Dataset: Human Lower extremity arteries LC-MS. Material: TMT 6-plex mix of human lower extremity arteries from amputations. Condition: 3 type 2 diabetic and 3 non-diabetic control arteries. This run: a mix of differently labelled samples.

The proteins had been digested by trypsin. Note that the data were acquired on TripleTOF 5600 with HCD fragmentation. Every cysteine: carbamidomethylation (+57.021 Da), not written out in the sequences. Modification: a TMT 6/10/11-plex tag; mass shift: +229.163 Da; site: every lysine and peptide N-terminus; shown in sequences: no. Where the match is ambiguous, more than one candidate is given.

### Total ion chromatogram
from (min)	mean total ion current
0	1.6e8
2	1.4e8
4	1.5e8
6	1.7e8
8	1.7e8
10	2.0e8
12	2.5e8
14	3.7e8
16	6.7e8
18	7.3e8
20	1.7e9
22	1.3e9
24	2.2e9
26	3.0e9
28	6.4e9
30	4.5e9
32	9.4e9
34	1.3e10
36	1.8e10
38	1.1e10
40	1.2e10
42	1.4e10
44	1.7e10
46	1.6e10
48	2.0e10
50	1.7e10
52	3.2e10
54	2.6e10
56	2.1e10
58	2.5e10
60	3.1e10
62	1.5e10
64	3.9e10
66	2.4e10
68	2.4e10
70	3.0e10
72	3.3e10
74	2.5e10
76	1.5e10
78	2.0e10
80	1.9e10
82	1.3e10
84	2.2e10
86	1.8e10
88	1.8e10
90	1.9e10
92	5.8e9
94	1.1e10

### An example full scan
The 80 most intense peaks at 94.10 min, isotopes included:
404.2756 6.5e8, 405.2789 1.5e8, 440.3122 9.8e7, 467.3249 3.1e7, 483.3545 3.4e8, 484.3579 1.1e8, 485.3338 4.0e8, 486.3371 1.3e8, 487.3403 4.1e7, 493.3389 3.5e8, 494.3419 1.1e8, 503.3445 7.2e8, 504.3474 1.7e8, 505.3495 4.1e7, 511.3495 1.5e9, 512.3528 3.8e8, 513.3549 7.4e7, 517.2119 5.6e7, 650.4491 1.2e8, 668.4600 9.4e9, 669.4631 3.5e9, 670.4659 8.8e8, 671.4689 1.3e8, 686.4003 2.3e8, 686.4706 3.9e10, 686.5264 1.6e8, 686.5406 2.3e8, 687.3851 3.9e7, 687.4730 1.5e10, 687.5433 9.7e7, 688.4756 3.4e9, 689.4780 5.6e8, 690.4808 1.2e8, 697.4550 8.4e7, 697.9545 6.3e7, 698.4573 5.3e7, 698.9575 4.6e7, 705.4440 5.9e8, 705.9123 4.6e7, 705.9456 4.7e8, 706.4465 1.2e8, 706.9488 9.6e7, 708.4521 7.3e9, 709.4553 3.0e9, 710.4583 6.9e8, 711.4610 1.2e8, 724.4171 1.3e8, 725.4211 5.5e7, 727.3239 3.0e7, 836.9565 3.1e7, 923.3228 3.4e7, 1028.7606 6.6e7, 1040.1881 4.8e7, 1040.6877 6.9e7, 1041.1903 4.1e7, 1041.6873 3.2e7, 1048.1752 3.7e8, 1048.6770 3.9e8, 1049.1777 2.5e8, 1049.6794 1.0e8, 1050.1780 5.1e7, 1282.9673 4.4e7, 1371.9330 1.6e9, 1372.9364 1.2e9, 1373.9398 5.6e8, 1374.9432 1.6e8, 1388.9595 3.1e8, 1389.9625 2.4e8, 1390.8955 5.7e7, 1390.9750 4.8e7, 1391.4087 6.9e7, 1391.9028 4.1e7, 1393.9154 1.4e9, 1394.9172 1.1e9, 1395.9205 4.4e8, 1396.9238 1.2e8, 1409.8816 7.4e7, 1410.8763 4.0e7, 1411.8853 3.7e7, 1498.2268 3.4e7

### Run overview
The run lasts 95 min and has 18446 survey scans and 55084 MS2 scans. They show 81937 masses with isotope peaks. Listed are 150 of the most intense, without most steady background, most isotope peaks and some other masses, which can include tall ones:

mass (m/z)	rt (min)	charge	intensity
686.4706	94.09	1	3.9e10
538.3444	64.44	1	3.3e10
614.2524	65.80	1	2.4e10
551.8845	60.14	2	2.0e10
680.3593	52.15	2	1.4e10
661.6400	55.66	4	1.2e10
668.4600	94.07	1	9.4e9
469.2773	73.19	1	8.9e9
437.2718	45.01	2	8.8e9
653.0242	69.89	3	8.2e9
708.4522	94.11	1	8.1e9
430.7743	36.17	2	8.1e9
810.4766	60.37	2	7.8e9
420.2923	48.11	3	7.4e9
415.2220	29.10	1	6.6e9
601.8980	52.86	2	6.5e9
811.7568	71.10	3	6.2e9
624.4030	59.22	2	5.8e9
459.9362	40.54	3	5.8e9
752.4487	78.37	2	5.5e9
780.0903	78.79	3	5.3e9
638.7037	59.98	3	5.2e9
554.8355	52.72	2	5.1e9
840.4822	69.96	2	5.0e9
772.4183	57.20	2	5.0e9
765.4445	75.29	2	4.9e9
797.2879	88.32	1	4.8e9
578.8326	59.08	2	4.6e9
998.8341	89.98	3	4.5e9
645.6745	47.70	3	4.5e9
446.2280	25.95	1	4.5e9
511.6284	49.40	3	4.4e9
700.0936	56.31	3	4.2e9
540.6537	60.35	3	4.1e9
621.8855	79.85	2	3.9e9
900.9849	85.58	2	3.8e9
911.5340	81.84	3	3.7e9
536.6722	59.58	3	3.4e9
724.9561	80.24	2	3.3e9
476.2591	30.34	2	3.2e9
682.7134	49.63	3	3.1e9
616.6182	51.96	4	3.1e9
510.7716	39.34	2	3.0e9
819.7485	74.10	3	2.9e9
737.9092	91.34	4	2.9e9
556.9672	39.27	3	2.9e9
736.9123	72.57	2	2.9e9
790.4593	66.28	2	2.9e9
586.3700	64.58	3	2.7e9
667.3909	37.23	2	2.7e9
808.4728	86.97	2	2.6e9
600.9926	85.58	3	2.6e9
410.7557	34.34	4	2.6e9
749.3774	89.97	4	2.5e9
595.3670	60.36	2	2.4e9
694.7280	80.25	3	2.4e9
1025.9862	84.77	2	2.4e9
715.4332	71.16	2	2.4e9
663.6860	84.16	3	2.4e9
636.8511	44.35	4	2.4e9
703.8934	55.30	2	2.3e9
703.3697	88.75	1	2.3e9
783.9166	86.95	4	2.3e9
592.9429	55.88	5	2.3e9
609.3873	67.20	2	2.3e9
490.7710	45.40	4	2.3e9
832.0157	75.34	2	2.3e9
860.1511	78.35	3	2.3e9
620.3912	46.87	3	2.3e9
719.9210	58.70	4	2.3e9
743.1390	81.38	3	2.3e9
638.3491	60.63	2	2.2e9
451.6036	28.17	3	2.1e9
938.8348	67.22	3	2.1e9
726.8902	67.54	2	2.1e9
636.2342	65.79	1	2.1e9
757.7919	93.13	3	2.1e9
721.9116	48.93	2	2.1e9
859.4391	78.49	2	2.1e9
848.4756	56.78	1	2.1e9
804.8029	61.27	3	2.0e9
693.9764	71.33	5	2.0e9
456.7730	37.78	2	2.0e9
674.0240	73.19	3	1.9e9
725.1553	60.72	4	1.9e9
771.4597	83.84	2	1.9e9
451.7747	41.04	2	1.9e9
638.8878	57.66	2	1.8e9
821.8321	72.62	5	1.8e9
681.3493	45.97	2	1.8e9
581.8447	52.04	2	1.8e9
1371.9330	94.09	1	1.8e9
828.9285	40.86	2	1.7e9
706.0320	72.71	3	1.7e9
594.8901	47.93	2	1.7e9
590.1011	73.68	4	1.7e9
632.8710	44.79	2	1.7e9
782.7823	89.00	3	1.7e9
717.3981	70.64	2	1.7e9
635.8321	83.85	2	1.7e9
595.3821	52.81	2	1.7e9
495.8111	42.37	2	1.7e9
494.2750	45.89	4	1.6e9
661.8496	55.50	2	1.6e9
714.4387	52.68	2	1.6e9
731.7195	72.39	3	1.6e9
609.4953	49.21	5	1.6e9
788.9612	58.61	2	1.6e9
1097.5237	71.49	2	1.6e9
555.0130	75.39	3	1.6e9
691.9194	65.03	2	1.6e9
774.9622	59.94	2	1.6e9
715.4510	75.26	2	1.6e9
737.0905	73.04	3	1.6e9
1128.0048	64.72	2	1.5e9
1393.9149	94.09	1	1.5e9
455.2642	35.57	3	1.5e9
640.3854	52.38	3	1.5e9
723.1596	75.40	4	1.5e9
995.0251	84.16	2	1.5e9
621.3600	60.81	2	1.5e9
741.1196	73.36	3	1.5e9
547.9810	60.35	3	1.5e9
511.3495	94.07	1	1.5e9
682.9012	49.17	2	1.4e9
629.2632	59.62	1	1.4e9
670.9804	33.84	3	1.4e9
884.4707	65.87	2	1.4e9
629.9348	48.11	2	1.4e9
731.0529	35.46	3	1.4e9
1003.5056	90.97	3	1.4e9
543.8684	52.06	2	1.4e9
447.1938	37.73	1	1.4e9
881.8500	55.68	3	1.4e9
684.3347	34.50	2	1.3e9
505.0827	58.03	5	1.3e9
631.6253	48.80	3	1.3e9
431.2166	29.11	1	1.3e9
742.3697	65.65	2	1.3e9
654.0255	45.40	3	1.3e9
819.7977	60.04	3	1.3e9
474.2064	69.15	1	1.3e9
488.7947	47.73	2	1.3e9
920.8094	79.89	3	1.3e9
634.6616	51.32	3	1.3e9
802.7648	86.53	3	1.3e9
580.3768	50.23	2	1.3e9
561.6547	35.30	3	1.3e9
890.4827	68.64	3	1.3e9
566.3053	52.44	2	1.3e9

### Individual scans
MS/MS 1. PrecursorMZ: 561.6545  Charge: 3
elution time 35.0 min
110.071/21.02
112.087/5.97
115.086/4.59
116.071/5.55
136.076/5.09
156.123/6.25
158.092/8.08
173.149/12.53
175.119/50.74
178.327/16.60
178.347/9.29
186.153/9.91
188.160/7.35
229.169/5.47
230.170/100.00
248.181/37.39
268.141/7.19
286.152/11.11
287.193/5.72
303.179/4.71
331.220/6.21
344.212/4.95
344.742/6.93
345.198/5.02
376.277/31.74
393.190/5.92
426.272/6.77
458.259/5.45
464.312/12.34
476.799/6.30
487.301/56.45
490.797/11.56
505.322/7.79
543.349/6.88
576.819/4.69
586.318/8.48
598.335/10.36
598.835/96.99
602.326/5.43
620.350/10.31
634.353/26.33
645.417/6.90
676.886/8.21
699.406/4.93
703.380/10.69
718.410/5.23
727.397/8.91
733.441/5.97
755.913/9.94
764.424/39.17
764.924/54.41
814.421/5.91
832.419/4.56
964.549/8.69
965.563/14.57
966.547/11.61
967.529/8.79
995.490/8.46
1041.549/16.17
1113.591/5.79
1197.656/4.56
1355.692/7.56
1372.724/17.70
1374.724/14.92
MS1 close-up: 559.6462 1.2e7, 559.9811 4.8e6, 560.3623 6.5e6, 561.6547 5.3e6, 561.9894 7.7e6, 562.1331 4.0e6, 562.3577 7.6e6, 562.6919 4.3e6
Best candidate: TKYETDAIQR
Conf.: almost certain
Source protein: Myosin-7 (MYH7, P12883) (or a close relative)
Ion assignments: y1 +R at 175.119; y2 +Q at 303.179; y4 +AI at 487.301; y5 +D at 602.326; y6 +T at 703.380; y7 +E at 832.419; y8 +Y at 995.490; b1 +T at 331.220; b2²⁺ +K at 344.742; b3²⁺ +Y at 426.272; b4²⁺ +E at 490.797; b6²⁺ +TD at 598.835; b7²⁺ +A at 634.353; y1-NH3 at 158.092; y2-NH3 at 286.152; imm. R-NH3 at 112.087; imm. Y at 136.076; intact tag at 230.170

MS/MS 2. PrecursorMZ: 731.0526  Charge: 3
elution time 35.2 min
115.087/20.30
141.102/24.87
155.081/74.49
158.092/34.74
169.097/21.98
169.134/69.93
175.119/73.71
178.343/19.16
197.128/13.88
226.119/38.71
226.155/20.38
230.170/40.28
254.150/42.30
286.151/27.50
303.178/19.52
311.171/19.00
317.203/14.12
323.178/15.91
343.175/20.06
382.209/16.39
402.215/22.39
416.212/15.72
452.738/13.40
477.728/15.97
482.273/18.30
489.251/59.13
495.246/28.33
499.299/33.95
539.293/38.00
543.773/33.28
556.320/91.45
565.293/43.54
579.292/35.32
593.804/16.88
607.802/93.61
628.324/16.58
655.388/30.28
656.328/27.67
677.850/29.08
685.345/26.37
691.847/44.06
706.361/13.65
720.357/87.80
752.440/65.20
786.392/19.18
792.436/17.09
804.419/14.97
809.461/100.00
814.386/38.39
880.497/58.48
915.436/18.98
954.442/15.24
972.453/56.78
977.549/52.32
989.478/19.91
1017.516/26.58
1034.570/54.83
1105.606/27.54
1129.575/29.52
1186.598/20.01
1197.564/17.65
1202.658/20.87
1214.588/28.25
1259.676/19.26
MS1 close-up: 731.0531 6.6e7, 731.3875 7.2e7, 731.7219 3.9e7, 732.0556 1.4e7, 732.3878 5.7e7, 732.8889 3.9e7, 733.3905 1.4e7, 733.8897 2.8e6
Best candidate: SGDRGETGPAGPAGPVGPVGAR
Conf.: almost certain
Source protein: Collagen alpha-1(I) chain (COL1A1, P02452)
Ion assignments: y1 +R at 175.119; y3 +GA at 303.178; y5 +PV at 499.299; y6 +G at 556.320; y7 +V at 655.388; y8 +P at 752.440; y9 +G at 809.461; y10 +A at 880.497; y11 +P at 977.549; y12 +G at 1034.570; y13 +A at 1105.606; y14 +P at 1202.658; y15 +G at 1259.676; b1 +S at 317.203; b3 +GD at 489.251; b4²⁺ +R at 323.178; b6²⁺ +GE at 416.212; b8 +TG at 989.478; b8²⁺ at 495.246; b9²⁺ +P at 543.773; b10²⁺ +A at 579.292; b11 +G at 1214.588; b11²⁺ at 607.802; b12²⁺ +P at 656.328; b13²⁺ +A at 691.847; b14²⁺ +G at 720.357; y1-NH3 at 158.092; y3-NH3 at 286.151; y5-NH3 at 482.273; y6-NH3 at 539.293; y9-NH3 at 792.436; b4-NH3 at 628.324; b5-NH3 at 685.345; b5-NH3²⁺ at 343.175; b6-NH3 at 814.386; b7-NH3 at 915.436; b8-NH3 at 972.453; b11-NH3 at 1197.564; a11 at 1186.598; int(PA-CO) at 141.102; int(GP) at 155.081; int(PA) at 169.097; int(PV-CO) at 169.134; int(PV) at 197.128; int(GPA) at 226.119; int(GPV) at 254.150; int(GPVG) at 311.171; intact tag at 230.170

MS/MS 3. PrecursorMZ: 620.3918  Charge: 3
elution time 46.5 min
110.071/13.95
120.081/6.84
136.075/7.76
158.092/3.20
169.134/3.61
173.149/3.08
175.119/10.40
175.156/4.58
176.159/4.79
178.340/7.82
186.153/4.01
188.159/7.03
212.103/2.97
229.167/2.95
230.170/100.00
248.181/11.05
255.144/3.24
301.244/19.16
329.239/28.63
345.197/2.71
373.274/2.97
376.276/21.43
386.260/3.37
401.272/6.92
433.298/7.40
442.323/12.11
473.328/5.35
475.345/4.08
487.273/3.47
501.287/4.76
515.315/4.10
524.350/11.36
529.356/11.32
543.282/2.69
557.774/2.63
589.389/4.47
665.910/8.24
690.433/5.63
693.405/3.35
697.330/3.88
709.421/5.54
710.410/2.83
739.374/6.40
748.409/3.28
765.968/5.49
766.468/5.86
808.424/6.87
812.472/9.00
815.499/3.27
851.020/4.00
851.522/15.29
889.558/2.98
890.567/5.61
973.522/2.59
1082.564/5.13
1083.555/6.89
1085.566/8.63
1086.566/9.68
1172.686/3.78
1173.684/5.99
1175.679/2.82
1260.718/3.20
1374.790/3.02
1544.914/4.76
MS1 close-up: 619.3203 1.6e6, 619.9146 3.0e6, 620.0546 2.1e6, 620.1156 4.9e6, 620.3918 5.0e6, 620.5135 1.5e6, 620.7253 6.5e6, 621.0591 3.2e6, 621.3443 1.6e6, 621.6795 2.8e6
Best candidate: VLSPADKTNVK
Conf.: almost certain
Source protein: Hemoglobin subunit alpha (HBA1, P69905) (or a close relative)
Ion assignments: y1 +K at 376.276; y2 +V at 475.345; y3 +N at 589.389; y4 +T at 690.433; y5²⁺ +K at 524.350; y8²⁺ +PAD at 665.910; y9²⁺ +S at 709.421; y10²⁺ +L at 765.968; b1 +V at 329.239; b2 +L at 442.323; b3 +S at 529.356; b6 +PAD at 812.472; a1 at 301.244; intact tag at 230.170; y10²⁺ iso1 at 766.468

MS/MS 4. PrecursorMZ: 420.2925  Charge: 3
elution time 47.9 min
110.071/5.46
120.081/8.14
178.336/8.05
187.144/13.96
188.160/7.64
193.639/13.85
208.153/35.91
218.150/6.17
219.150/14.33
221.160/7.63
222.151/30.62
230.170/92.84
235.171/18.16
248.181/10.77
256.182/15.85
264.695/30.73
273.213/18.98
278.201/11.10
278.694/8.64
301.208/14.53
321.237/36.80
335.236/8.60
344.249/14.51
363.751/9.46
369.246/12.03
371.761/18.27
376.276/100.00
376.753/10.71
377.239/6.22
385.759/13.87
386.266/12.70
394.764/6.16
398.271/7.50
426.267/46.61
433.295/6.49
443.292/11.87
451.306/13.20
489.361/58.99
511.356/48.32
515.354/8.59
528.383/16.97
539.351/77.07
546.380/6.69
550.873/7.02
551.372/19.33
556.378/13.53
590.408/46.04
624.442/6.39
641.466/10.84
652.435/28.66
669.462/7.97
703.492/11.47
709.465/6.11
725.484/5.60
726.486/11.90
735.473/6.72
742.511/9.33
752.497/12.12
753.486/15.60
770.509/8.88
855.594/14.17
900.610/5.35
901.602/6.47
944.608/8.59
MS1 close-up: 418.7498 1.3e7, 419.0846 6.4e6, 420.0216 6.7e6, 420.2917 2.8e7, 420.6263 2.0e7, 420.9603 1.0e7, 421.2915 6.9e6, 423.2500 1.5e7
Best candidate: RGILTLK
Conf.: almost certain
Source protein: Actin, aortic smooth muscle (ACTA2, P62736) (or a close relative)
Ion assignments: y1 +K at 376.276; y2 +L at 489.361; y3 +T at 590.408; y4 +L at 703.492; y4³⁺ at 235.171; b1²⁺ +R at 193.639; b2 +G at 443.292; b2²⁺ at 222.151; b3 +I at 556.378; b3²⁺ at 278.694; b4 +L at 669.462; b4²⁺ at 335.236; b5 +T at 770.509; b5²⁺ at 385.759; y6-H2O at 855.594; b2-NH3 at 426.267; b3-NH3 at 539.351; b4-NH3 at 652.435; b5-H2O at 752.497; b5-NH3 at 753.486; b5-H2O²⁺ at 376.753; b6-H2O²⁺ at 433.295; a3 at 528.383; a4 at 641.466; a5 at 742.511; intact tag at 230.170

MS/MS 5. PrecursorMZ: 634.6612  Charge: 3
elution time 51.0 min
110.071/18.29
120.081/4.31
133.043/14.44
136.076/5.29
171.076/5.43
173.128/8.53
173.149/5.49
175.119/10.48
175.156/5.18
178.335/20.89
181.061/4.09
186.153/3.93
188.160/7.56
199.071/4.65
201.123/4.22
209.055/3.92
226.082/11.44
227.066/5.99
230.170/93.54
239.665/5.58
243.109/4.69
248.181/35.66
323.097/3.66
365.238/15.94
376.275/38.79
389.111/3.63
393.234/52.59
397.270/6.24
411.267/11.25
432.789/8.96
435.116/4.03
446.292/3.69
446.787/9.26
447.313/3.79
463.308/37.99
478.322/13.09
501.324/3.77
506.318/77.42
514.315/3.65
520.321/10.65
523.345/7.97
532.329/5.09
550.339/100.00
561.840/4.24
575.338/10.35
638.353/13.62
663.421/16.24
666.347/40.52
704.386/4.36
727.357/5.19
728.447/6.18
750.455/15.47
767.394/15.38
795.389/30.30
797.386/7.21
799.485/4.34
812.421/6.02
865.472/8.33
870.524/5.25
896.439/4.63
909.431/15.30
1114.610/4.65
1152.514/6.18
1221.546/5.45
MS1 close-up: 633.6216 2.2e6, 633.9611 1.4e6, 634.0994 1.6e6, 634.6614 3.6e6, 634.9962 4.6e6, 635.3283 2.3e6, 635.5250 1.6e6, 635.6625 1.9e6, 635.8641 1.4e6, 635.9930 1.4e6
Best candidate: YICENQDSISSK
Conf.: almost certain
Source protein: Albumin (ALB, P02768)
Ion assignments: y1 +K at 376.275; y2 +S at 463.308; y3 +S at 550.339; y4 +I at 663.421; y5 +S at 750.455; b1 +Y at 393.234; b2 +I at 506.318; b3 +C at 666.347; b4 +E at 795.389; b5 +N at 909.431; b7 +QD at 1152.514; y3-H2O at 532.329; b8-H2O at 1221.546; a1 at 365.238; a2 at 478.322; a3 at 638.353; a4 at 767.394; int(SI-CO) at 173.128; int(SI) at 201.123; int(NQ) at 243.109; imm. C(cam) at 133.043; imm. Y at 136.076; intact tag at 230.170
Likely also present: GITINAAHVEYSTAAR (3+, m/z 635.02): y1 at 175.119; b3 at 501.324; b5 at 728.447; b6 at 799.485; b7 at 870.524

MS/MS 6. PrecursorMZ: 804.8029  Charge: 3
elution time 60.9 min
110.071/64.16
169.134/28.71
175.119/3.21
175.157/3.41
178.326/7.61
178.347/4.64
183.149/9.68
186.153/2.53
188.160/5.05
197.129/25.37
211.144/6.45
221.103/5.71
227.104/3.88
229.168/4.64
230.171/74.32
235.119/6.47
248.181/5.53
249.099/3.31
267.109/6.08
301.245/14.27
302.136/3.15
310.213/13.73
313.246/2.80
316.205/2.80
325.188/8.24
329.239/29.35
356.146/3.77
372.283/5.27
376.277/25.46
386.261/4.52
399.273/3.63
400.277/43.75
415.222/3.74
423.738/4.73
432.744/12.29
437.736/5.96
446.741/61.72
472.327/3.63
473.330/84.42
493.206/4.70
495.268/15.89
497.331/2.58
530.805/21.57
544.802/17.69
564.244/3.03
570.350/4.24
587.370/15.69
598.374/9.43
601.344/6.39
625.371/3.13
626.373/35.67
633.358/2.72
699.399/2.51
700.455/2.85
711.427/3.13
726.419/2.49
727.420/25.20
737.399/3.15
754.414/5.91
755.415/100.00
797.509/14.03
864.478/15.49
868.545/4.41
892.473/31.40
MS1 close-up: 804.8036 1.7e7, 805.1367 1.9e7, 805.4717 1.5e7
Best candidate: VAPEEHPVLLTEAPLNPK
Conf.: almost certain
Source protein: Actin, cytoplasmic 2 (ACTG1, P63261) (or a close relative)
Ion assignments: y1 +K at 376.277; y2 +P at 473.330; y3 +N at 587.370; y4 +L at 700.455; y5 +P at 797.509; y6 +A at 868.545; b1 +V at 329.239; b2 +A at 400.277; b3 +P at 497.331; b4 +E at 626.373; b5 +E at 755.415; b6 +H at 892.473; b6²⁺ at 446.741; b7²⁺ +P at 495.268; b8²⁺ +V at 544.802; b9²⁺ +L at 601.344; y3-NH3 at 570.350; b5-H2O at 737.399; b6-H2O²⁺ at 437.736; b11-H2O²⁺ at 699.399; a1 at 301.245; a2 at 372.283; a4 at 598.374; a5 at 727.420; a6 at 864.478; int(PV-CO) at 169.134; int(PL-CO) at 183.149; int(PV) at 197.129; int(PL) at 211.144; int(PE) at 227.104; int(HP) at 235.119; int(EH-H2O) at 249.099; int(EH) at 267.109; int(TEA) at 302.136; int(PVL) at 310.213; int(PLN) at 325.188; int(PEE) at 356.146; int(LTEA) at 415.222; int(PEEH) at 493.206; imm. H at 110.071; intact tag at 230.171

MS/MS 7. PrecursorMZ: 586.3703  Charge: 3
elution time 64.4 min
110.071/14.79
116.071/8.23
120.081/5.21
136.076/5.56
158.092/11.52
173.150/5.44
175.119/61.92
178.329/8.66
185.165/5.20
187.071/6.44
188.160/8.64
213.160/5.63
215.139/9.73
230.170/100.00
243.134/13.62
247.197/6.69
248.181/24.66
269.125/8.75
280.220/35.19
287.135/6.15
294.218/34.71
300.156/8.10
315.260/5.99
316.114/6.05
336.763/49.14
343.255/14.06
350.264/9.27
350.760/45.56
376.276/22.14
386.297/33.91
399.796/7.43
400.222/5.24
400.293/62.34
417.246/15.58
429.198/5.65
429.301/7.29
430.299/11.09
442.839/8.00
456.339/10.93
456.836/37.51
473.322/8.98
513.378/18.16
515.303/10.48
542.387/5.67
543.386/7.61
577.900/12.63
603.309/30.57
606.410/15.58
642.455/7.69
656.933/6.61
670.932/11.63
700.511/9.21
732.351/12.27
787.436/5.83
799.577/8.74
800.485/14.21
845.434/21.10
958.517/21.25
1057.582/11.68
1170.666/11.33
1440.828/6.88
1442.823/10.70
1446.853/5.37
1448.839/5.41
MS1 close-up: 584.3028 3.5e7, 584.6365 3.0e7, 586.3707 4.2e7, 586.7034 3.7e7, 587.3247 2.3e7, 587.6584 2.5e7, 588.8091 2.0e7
Best candidate: KLVILEGELER
Conf.: almost certain
Source protein: Tropomyosin beta chain (TPM2, P07951) (or a close relative)
Ion assignments: y1 +R at 175.119; y3 +LE at 417.246; y5 +GE at 603.309; y6 +E at 732.351; y7 +L at 845.434; y8 +I at 958.517; y9 +V at 1057.582; y10 +L at 1170.666; b1²⁺ +K at 294.218; b2 +L at 700.511; b2²⁺ at 350.760; b3 +V at 799.577; b3²⁺ at 400.293; b4²⁺ +I at 456.836; b5²⁺ +L at 513.378; b6²⁺ +E at 577.900; b7²⁺ +G at 606.410; b8²⁺ +E at 670.932; y1-NH3 at 158.092; y2-NH3 at 287.135; y3-NH3 at 400.222; int(LV-CO) at 185.165; int(EG) at 187.071; int(LV) at 213.160; int(LE-CO) at 215.139; int(LE) at 243.134; int(LEG) at 300.156; int(EGE) at 316.114; int(LEGE) at 429.198; intact tag at 230.170

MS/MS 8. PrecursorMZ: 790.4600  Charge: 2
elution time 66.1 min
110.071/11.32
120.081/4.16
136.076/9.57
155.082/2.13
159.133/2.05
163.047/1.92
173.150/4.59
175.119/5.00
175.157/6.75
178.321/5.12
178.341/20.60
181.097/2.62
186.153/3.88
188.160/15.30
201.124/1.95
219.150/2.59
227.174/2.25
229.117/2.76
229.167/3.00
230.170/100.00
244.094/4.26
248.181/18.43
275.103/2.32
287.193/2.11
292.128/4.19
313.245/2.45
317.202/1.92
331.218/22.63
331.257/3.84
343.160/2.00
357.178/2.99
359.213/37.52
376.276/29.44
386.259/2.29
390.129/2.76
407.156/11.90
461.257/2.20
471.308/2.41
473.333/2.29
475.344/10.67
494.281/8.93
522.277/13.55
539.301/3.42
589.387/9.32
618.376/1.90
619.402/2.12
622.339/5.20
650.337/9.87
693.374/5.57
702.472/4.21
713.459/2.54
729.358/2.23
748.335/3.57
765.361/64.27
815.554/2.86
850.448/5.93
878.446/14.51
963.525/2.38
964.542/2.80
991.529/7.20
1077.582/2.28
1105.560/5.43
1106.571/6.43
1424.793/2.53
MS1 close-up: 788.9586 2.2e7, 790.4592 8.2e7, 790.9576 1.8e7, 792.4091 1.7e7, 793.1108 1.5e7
Best candidate: EYQDLLNVK
Conf.: almost certain
Source protein: Vimentin (VIM, P08670) (or a close relative)
Ion assignments: y1 +K at 376.276; y2 +V at 475.344; y3 +N at 589.387; y4 +L at 702.472; y5 +L at 815.554; b1 +E at 359.213; b2 +Y at 522.277; b3 +Q at 650.337; b4 +D at 765.361; b5 +L at 878.446; b6 +L at 991.529; b4-NH3 at 748.335; a1 at 331.218; a2 at 494.281; a3 at 622.339; a5 at 850.448; int(DL-CO) at 201.124; int(LL) at 227.174; int(DL) at 229.117; int(QD) at 244.094; int(YQ) at 292.128; int(QDL) at 357.178; int(YQD) at 407.156; imm. Y at 136.076; intact tag at 230.170

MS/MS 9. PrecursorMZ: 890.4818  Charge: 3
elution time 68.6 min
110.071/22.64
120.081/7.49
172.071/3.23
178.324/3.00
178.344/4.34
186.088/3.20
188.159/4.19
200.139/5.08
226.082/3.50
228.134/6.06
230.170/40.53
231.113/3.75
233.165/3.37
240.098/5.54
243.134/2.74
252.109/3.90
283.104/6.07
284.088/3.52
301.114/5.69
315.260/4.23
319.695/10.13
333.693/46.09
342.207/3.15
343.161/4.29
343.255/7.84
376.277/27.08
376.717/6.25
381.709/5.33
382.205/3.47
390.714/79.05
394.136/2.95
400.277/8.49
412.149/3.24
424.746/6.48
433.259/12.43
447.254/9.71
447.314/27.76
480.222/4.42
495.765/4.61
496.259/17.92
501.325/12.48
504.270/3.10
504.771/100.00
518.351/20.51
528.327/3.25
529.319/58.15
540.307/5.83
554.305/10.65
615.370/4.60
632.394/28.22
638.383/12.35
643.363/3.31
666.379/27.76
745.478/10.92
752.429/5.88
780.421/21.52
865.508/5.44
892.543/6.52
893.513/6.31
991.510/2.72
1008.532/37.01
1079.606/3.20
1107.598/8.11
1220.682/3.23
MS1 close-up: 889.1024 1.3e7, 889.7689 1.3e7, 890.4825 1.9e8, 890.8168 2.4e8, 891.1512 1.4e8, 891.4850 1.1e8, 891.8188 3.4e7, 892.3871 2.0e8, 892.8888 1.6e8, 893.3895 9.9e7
Best candidate: LGEHNIDVLEGNEQFINAAK
Conf.: almost certain
Source protein: Trypsin (P00761, Sus scrofa), a common contaminant
Ion assignments: y1 +K at 376.277; y2 +A at 447.314; y3 +A at 518.351; y4 +N at 632.394; y5 +I at 745.478; y6 +F at 892.543; b1 +L at 343.255; b2 +G at 400.277; b3 +E at 529.319; b4 +H at 666.379; b4²⁺ at 333.693; b5 +N at 780.421; b5²⁺ at 390.714; b6 +I at 893.513; b6²⁺ at 447.254; b7 +D at 1008.532; b7²⁺ at 504.771; b8 +V at 1107.598; b8²⁺ at 554.305; b9 +L at 1220.682; y4-NH3 at 615.370; b5-H2O²⁺ at 381.709; b5-NH3²⁺ at 382.205; b7-NH3 at 991.510; b7-H2O²⁺ at 495.765; b7-NH3²⁺ at 496.259; a1 at 315.260; a3 at 501.325; a4 at 638.383; a5 at 752.429; a6 at 865.508; a8 at 1079.606; int(GN) at 172.071; int(NA) at 186.088; int(NI-CO) at 200.139; int(NI) at 228.134; int(LE) at 243.134; int(HN) at 252.109; int(EGN-H2O) at 283.104; int(EGN) at 301.114; int(NID) at 343.161; int(HNID) at 480.222; imm. H at 110.071; imm. F at 120.081; intact tag at 230.170

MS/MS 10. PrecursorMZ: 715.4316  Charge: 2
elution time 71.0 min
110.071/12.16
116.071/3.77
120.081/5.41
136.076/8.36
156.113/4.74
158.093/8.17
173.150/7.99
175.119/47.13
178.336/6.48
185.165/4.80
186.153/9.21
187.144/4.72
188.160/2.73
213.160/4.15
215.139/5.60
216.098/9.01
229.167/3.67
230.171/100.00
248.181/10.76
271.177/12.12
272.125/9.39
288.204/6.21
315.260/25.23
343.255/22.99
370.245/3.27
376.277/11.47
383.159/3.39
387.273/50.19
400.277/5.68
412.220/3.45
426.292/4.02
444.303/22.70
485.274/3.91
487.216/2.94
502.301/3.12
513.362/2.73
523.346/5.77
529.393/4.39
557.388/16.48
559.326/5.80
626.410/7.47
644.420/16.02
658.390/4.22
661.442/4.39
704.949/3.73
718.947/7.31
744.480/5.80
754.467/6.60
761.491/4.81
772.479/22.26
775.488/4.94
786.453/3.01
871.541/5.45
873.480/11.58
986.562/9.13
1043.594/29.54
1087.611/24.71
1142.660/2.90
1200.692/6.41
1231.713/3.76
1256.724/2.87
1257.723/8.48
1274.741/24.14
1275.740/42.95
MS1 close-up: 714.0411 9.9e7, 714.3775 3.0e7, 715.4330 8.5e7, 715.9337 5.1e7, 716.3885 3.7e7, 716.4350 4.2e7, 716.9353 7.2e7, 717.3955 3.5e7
Best candidate: ITLSQVGDVLR
Conf.: almost certain
Source protein: Myosin light chain 1/3, skeletal muscle isoform (MYL1, P05976)
Ion assignments: y1 +R at 175.119; y2 +L at 288.204; y3 +V at 387.273; y4 +D at 502.301; y5 +G at 559.326; y6 +V at 658.390; y7 +Q at 786.453; y8 +S at 873.480; y9 +L at 986.562; y10 +T at 1087.611; b1 +I at 343.255; b2 +T at 444.303; b3 +L at 557.388; b4 +S at 644.420; b5 +Q at 772.479; b6 +V at 871.541; b8 +GD at 1043.594; b9 +V at 1142.660; y1-NH3 at 158.093; y2-NH3 at 271.177; y3-NH3 at 370.245; y4-NH3 at 485.274; b2-H2O at 426.292; b4-H2O at 626.410; b5-H2O at 754.467; a1 at 315.260; a3 at 529.393; a5 at 744.480; int(VL-CO) at 185.165; int(TL-CO) at 187.144; int(VL) at 213.160; int(TL) at 215.139; int(SQ) at 216.098; int(VGD) at 272.125; intact tag at 230.171

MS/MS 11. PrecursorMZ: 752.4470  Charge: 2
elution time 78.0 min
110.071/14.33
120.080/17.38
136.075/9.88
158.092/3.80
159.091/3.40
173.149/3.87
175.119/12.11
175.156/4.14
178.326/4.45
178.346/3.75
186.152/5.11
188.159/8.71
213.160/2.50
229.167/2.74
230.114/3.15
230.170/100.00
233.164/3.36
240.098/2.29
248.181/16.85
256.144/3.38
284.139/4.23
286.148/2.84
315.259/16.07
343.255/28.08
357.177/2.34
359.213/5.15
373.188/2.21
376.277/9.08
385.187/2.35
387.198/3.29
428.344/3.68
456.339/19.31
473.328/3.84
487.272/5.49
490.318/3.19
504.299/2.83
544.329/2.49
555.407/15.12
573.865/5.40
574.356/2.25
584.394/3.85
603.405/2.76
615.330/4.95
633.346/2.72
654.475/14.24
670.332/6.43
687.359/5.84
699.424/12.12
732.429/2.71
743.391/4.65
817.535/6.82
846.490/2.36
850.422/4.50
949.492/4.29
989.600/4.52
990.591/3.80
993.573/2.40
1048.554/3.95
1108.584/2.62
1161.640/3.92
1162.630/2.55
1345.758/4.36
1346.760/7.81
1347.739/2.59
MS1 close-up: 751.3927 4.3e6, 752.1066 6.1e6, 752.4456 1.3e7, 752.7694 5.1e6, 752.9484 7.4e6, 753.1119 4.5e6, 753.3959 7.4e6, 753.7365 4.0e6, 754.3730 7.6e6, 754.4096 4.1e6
Best candidate: LLVVYPWTQR
Conf.: almost certain
Source protein: Hemoglobin subunit beta (HBB, P68871) (or a close relative)
Ion assignments: y1 +R at 175.119; y5 at 687.359; y6 +Y at 850.422; y7 +V at 949.492; y8 +V at 1048.554; y9 +L at 1161.640; b1 +L at 343.255; b2 +L at 456.339; b3 +V at 555.407; b4 +V at 654.475; b5 +Y at 817.535; y1-NH3 at 158.092; y2-NH3 at 286.148; y3-NH3 at 387.198; y5-NH3 at 670.332; a1 at 315.259; a2 at 428.344; int(PWT) at 385.187; imm. Y at 136.075; imm. W at 159.091; intact tag at 230.170

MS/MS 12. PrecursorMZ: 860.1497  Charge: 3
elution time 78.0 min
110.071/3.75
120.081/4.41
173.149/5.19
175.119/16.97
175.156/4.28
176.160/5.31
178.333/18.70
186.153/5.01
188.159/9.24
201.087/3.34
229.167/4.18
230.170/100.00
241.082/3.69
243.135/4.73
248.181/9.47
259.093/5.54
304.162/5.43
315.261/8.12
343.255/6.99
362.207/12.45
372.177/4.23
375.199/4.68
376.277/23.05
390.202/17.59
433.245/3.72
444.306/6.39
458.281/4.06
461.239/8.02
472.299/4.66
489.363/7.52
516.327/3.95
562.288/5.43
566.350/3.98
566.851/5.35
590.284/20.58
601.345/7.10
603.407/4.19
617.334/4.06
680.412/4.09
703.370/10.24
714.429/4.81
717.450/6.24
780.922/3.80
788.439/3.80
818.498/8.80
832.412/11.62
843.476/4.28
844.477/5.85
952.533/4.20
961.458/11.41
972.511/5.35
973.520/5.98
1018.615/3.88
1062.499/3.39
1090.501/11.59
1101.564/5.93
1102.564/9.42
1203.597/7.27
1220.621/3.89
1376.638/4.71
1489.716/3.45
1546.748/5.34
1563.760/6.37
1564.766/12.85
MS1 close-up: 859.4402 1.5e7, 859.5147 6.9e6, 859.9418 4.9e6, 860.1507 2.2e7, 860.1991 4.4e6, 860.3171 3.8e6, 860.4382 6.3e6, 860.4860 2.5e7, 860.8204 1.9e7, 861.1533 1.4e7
Best candidate: CAELEEELKTVTNNLK
Conf.: almost certain
Source protein: Tropomyosin alpha-1 chain (TPM1, P09493)
Ion assignments: y1 +K at 376.277; y2 +L at 489.363; y3 +N at 603.407; y4 +N at 717.450; y5 +T at 818.498; y7 +TV at 1018.615; b1 +C at 390.202; b2 +A at 461.239; b3 +E at 590.284; b4 +L at 703.370; b5 +E at 832.412; b6 +E at 961.458; b7 +E at 1090.501; b8 +L at 1203.597; b9²⁺ +K at 780.922; a1 at 362.207; a2 at 433.245; a3 at 562.288; a7 at 1062.499; int(ELE) at 372.177; intact tag at 230.170

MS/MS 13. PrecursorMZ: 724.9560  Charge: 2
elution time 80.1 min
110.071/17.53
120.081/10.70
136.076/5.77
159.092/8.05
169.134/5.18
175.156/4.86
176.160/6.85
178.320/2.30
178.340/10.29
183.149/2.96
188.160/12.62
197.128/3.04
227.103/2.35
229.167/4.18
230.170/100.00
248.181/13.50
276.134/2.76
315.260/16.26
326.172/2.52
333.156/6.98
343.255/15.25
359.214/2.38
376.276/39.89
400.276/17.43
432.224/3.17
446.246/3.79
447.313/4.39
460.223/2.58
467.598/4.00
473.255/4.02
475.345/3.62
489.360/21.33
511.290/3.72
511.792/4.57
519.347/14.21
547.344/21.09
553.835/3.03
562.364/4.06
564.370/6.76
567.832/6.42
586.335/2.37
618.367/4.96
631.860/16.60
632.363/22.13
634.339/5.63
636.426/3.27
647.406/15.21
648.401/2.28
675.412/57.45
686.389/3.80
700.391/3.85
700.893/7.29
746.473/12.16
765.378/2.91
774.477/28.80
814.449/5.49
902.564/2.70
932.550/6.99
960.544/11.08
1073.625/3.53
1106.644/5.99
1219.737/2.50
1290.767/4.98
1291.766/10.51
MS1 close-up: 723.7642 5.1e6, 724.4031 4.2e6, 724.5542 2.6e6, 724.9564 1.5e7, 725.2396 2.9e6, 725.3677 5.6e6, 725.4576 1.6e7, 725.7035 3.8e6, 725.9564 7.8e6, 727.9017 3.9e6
Best candidate: LGFQVWLK
Conf.: almost certain
Source protein: Transgelin (TAGLN, Q01995)
Ion assignments: y1 +K at 376.276; y2 +L at 489.360; y5 +QVW at 902.564; y7 +GF at 1106.644; y7²⁺ at 553.835; b1 +L at 343.255; b2 +G at 400.276; b3 +F at 547.344; b4 +Q at 675.412; b5 +V at 774.477; b6 +W at 960.544; b7 +L at 1073.625; a1 at 315.260; a3 at 519.347; a4 at 647.406; a5 at 746.473; a6 at 932.550; int(FQ) at 276.134; int(GFQ) at 333.156; int(GFQV) at 432.224; imm. F at 120.081; imm. W at 159.092; intact tag at 230.170

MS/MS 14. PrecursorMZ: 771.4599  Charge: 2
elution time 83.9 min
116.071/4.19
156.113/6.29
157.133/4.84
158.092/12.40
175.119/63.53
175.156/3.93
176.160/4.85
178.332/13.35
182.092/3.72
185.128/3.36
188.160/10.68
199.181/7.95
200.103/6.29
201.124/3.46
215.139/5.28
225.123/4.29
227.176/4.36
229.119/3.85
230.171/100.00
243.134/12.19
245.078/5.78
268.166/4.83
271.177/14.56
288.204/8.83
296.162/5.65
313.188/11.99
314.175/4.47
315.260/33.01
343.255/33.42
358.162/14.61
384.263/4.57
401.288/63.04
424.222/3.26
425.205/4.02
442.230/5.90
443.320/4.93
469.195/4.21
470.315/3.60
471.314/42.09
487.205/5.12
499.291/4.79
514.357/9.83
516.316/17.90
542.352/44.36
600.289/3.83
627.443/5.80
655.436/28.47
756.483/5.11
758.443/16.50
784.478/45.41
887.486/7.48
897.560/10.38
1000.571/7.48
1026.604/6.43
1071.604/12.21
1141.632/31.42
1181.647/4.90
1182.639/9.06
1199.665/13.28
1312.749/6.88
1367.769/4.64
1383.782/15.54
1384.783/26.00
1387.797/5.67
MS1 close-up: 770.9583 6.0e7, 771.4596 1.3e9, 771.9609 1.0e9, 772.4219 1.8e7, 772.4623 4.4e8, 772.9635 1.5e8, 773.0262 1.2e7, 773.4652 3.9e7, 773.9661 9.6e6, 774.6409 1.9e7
Best candidate: IQAIELEDLLR
Conf.: almost certain
Source protein: Biglycan (BGN, P21810)
Ion assignments: y1 +R at 175.119; y2 +L at 288.204; y3 +L at 401.288; y4 +D at 516.316; y6 +LE at 758.443; y7 +E at 887.486; y8 +I at 1000.571; y9 +A at 1071.604; y10 +Q at 1199.665; b1 +I at 343.255; b2 +Q at 471.314; b3 +A at 542.352; b4 +I at 655.436; b5 +E at 784.478; b6 +L at 897.560; b7 +E at 1026.604; b8 +D at 1141.632; y1-NH3 at 158.092; y2-NH3 at 271.177; y3-NH3 at 384.263; y4-NH3 at 499.291; y5-H2O²⁺ at 314.175; y10-H2O at 1181.647; y10-NH3 at 1182.639; a1 at 315.260; a2 at 443.320; a3 at 514.357; a4 at 627.443; a5 at 756.483; int(AI-CO) at 157.133; int(AI) at 185.128; int(LL-CO) at 199.181; int(QA) at 200.103; int(DL-CO) at 201.124; int(IE-CO) at 215.139; int(IE-H2O) at 225.123; int(LL) at 227.176; int(DL) at 229.119; int(IE) at 243.134; int(ED) at 245.078; int(QAI) at 313.188; int(LED) at 358.162; int(QAIE) at 442.230; int(ELED) at 487.205; intact tag at 230.171

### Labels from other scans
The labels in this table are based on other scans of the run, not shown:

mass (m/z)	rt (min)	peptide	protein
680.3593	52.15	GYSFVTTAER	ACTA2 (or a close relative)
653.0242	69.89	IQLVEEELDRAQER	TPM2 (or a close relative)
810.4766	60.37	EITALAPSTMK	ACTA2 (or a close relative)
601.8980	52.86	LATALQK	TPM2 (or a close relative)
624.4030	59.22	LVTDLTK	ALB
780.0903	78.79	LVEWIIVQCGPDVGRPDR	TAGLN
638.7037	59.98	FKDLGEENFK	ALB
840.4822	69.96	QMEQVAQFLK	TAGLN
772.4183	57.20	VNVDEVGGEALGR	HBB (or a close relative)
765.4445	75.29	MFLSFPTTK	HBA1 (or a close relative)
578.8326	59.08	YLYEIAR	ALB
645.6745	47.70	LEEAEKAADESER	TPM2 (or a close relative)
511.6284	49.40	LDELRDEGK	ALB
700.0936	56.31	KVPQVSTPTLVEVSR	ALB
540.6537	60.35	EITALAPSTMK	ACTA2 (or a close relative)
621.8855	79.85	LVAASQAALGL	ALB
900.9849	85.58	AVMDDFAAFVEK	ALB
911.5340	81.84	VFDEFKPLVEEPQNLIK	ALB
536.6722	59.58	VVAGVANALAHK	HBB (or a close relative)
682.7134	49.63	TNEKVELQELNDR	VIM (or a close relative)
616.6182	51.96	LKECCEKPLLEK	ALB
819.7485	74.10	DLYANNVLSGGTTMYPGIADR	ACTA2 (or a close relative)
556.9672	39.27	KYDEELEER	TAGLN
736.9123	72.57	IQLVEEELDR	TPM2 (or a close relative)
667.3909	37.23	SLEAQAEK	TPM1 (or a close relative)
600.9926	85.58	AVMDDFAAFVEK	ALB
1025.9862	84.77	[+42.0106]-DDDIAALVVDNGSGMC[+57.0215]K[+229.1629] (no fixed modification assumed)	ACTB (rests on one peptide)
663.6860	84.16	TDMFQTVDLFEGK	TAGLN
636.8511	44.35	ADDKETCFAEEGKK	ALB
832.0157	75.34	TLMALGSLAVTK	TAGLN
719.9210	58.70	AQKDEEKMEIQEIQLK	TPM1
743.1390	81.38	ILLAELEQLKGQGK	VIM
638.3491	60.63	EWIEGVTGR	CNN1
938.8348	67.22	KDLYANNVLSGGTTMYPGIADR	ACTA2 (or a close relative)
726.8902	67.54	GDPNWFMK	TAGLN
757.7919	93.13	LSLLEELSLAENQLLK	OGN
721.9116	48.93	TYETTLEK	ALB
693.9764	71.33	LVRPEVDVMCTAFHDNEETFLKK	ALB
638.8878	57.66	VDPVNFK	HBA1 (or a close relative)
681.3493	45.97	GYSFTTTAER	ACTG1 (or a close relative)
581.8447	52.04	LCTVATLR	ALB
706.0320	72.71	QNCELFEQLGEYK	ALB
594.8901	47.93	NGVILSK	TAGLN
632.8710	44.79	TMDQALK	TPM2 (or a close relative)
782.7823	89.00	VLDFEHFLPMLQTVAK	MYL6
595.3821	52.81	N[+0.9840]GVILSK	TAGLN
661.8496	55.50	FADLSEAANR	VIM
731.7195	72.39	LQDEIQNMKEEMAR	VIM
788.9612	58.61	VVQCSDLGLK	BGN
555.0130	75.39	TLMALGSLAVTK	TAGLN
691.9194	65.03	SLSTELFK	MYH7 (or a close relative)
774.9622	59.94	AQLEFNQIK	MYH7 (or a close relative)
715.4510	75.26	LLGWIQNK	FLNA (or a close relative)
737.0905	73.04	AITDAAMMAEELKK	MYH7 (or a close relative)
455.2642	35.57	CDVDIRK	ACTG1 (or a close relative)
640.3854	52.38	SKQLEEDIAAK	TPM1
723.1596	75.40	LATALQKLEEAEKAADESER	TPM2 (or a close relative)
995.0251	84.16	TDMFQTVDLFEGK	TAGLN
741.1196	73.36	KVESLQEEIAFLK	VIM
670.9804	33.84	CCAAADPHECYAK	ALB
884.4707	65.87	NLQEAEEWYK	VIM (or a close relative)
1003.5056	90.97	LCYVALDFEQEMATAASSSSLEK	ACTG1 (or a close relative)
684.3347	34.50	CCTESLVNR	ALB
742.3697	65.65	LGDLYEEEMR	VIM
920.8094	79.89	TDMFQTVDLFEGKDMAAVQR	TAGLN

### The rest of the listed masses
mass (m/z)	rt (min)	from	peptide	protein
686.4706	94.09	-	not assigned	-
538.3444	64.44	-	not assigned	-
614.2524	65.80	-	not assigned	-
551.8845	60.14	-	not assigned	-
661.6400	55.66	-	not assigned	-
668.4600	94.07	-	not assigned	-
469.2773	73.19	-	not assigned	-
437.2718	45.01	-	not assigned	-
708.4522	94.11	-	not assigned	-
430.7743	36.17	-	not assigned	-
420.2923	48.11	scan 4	RGILTLK	ACTA2 (or a close relative)
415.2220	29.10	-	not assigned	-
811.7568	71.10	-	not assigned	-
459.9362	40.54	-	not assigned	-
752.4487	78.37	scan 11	LLVVYPWTQR	HBB (or a close relative)
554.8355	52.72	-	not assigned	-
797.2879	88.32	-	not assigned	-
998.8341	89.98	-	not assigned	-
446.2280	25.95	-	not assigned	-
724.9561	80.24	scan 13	LGFQVWLK	TAGLN
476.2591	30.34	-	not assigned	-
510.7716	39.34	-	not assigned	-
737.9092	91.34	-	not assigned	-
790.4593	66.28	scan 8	EYQDLLNVK	VIM (or a close relative)
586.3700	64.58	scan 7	KLVILEGELER	TPM2 (or a close relative)
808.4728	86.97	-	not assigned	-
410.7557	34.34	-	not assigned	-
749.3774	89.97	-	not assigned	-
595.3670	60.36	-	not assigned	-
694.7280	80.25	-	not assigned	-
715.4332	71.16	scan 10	ITLSQVGDVLR	MYL1
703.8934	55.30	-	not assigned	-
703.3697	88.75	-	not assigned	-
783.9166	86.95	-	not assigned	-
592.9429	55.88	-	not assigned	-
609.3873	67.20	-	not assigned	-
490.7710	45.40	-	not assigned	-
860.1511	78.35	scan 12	CAELEEELKTVTNNLK	TPM1
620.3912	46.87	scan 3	VLSPADKTNVK	HBA1 (or a close relative)
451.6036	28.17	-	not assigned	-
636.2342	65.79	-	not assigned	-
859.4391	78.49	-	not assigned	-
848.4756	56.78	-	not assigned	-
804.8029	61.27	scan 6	VAPEEHPVLLTEAPLNPK	ACTG1 (or a close relative)
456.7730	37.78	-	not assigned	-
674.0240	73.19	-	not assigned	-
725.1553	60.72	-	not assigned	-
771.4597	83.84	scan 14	IQAIELEDLLR	BGN
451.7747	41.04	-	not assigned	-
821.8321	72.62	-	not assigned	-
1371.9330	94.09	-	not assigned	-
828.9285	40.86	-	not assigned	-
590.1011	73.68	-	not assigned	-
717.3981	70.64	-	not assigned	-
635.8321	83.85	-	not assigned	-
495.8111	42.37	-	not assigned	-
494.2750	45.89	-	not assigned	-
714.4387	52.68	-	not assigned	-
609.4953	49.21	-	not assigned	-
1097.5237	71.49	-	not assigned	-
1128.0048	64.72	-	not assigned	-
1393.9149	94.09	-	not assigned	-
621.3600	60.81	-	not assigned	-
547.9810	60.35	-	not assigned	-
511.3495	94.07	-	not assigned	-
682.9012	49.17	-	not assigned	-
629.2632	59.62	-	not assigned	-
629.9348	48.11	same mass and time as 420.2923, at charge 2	RGILTLK	ACTA2 (or a close relative)
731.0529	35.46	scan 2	SGDRGETGPAGPAGPVGPVGAR	COL1A1
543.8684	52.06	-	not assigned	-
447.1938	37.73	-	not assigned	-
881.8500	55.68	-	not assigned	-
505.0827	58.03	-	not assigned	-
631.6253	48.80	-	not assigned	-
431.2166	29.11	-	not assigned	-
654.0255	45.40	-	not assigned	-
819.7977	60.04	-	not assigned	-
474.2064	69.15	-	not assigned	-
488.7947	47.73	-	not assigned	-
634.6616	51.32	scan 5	YICENQDSISSK	ALB
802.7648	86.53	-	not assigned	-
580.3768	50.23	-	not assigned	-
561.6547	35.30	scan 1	TKYETDAIQR	MYH7 (or a close relative)
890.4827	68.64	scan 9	LGEHNIDVLEGNEQFINAAK	Trypsin (P00761) of Sus scrofa, a contaminant
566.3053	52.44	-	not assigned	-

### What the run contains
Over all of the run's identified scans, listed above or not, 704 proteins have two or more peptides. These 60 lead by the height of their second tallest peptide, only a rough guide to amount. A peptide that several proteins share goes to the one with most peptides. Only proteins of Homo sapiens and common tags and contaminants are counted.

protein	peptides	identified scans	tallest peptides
Actin, aortic smooth muscle (ACTA2, P62736)	51	131	1.9e10 1.4e10 1.4e10
Tropomyosin beta chain (TPM2, P07951)	66	92	8.2e9 6.5e9 4.5e9
Albumin (ALB, P02768)	74	124	5.8e9 5.2e9 5.2e9
Transgelin (TAGLN, Q01995)	41	77	5.3e9 5.0e9 3.3e9
Hemoglobin subunit beta (HBB, P68871)	18	24	5.5e9 5.0e9 4.4e9
Hemoglobin subunit alpha (HBA1, P69905)	10	18	4.9e9 3.9e9 2.3e9
Vimentin (VIM, P08670)	68	96	3.1e9 2.9e9 2.3e9
Tropomyosin alpha-1 chain (TPM1, P09493)	34	45	2.7e9 2.3e9 2.3e9
Actin, cytoplasmic 2 (ACTG1, P63261)	13	36	2.0e9 1.8e9 1.5e9
Myosin-7 (MYH7, P12883)	197	280	1.6e9 1.6e9 1.6e9
Biglycan (BGN, P21810)	29	50	1.9e9 1.6e9 1.3e9
Myosin light chain 1/3, skeletal muscle isoform (MYL1, P05976)	22	38	2.4e9 1.4e9 1.2e9
Collagen alpha-1(I) chain (COL1A1, P02452)	43	63	1.4e9 1.3e9 7.3e8
Calponin-1 (CNN1, P51911)	40	73	2.2e9 1.2e9 1.2e9
Filamin-A (FLNA, P21333)	165	215	1.6e9 1.1e9 9.8e8
Mimecan (OGN, P20774)	20	30	2.1e9 1.1e9 1.1e9
Histone H2B type 1-D (H2BC5, P58876) (or a close relative)	8	10	2.1e9 1.1e9 6.1e8
Myosin-2 (MYH2, Q9UKX2)	144	184	1.2e9 1.0e9 9.4e8
Myosin light polypeptide 6 (MYL6, P60660)	12	19	1.7e9 9.9e8 8.4e8
Trypsin (P00761, Sus scrofa), a common contaminant	4	7	1.3e9 9.2e8 4.4e8
Myosin-11 (MYH11, P35749)	182	227	9.2e8 9.1e8 8.4e8
Myosin regulatory light chain 2, ventricular/cardiac muscle isoform (MYL2, P10916)	22	37	1.1e9 8.7e8 7.7e8
Prolargin (PRELP, P51888)	17	27	9.0e8 8.7e8 8.0e8
Myosin regulatory light polypeptide 9 (MYL9, P24844)	17	23	8.5e8 8.2e8 5.8e8
Lumican (LUM, P51884)	17	27	1.3e9 8.0e8 6.2e8
Histone H2A type 1-C (H2AC6, Q93077) (or a close relative)	12	12	1.6e9 8.0e8 8.4e7
Myosin regulatory light chain 11 (MYL11, Q96A32)	27	40	7.7e8 7.6e8 4.8e8
Desmin (DES, P17661)	48	63	1.1e9 7.4e8 7.1e8
Decorin (DCN, P07585)	20	28	7.7e8 7.2e8 6.8e8
Histone H4 (H4C1, P62805)	14	19	1.2e9 7.1e8 5.6e8
Actin, alpha skeletal muscle (ACTA1, P68133)	2	8	9.0e8 6.7e8
Immunoglobulin gamma-1 heavy chain (P0DOX5)	20	34	6.5e8 6.5e8 6.4e8
Myosin light chain 3 (MYL3, P08590)	16	25	7.1e8 6.5e8 6.2e8
Histone H3.3 (H3-3A, P84243)	8	11	9.1e8 6.4e8 6.1e8
Alpha-actinin-4 (ACTN4, O43707)	65	80	1.0e9 6.3e8 6.3e8
Isoform 6 of Tropomyosin alpha-1 chain (TPM1, P09493-6)	13	16	1.5e9 6.0e8 3.5e8
Isoform 5 of Four and a half LIM domains protein 1 (FHL1, Q13642-5)	30	35	6.1e8 5.9e8 5.1e8
Cysteine and glycine-rich protein 1 (CSRP1, P21291)	11	15	8.9e8 5.4e8 2.6e8
Galectin-1 (LGALS1, P09382)	12	17	7.3e8 5.0e8 3.9e8
Collagen alpha-3(VI) chain (COL6A3, P12111)	124	147	5.4e8 4.9e8 4.9e8
Glyceraldehyde-3-phosphate dehydrogenase (GAPDH, P04406)	24	38	5.1e8 4.8e8 3.6e8
Heat shock protein beta-1 (HSPB1, P04792)	20	24	9.7e8 4.3e8 4.0e8
Alpha-actinin-2 (ACTN2, P35609)	49	51	4.8e8 4.1e8 3.7e8
Annexin A2 (ANXA2, P07355)	31	33	4.1e8 4.0e8 3.4e8
Tropomyosin alpha-3 chain (TPM3, P06753)	20	25	5.5e8 4.0e8 3.1e8
Collagen alpha-2(VI) chain (COL6A2, P12110)	33	37	4.8e8 3.9e8 2.6e8
Fibrinogen alpha chain (FGA, P02671)	29	35	4.2e8 3.8e8 1.6e8
Myoglobin (MB, P02144)	17	19	4.7e8 3.8e8 2.4e8
Vinculin (VCL, P18206)	80	97	3.8e8 3.5e8 2.7e8
Fibronectin (FN1, P02751)	85	96	4.0e8 3.5e8 3.2e8
Fibrinogen gamma chain (FGG, P02679)	26	32	3.6e8 3.5e8 3.4e8
Destrin (DSTN, P60981)	17	22	6.8e8 3.5e8 3.0e8
Alpha-1-acid glycoprotein 1 (ORM1, P02763)	7	7	3.6e8 3.4e8 1.8e8
Protein S100-A6 (S100A6, P06703)	5	5	4.9e8 3.4e8 1.6e8
Immunoglobulin heavy constant gamma 2 (IGHG2, P01859)	12	23	5.6e8 3.3e8 1.4e8
Versican core protein (VCAN, P13611)	16	21	3.3e8 3.2e8 2.0e8
Collagen alpha-1(XVIII) chain (COL18A1, P39060)	18	19	3.3e8 3.2e8 2.0e8
Periostin (POSTN, Q15063)	29	34	5.4e8 3.1e8 2.7e8
Prelamin-A/C (LMNA, P02545)	47	48	3.1e8 3.0e8 2.8e8
Alpha-actinin-1 (ACTN1, P12814)	33	40	3.2e8 2.9e8 2.8e8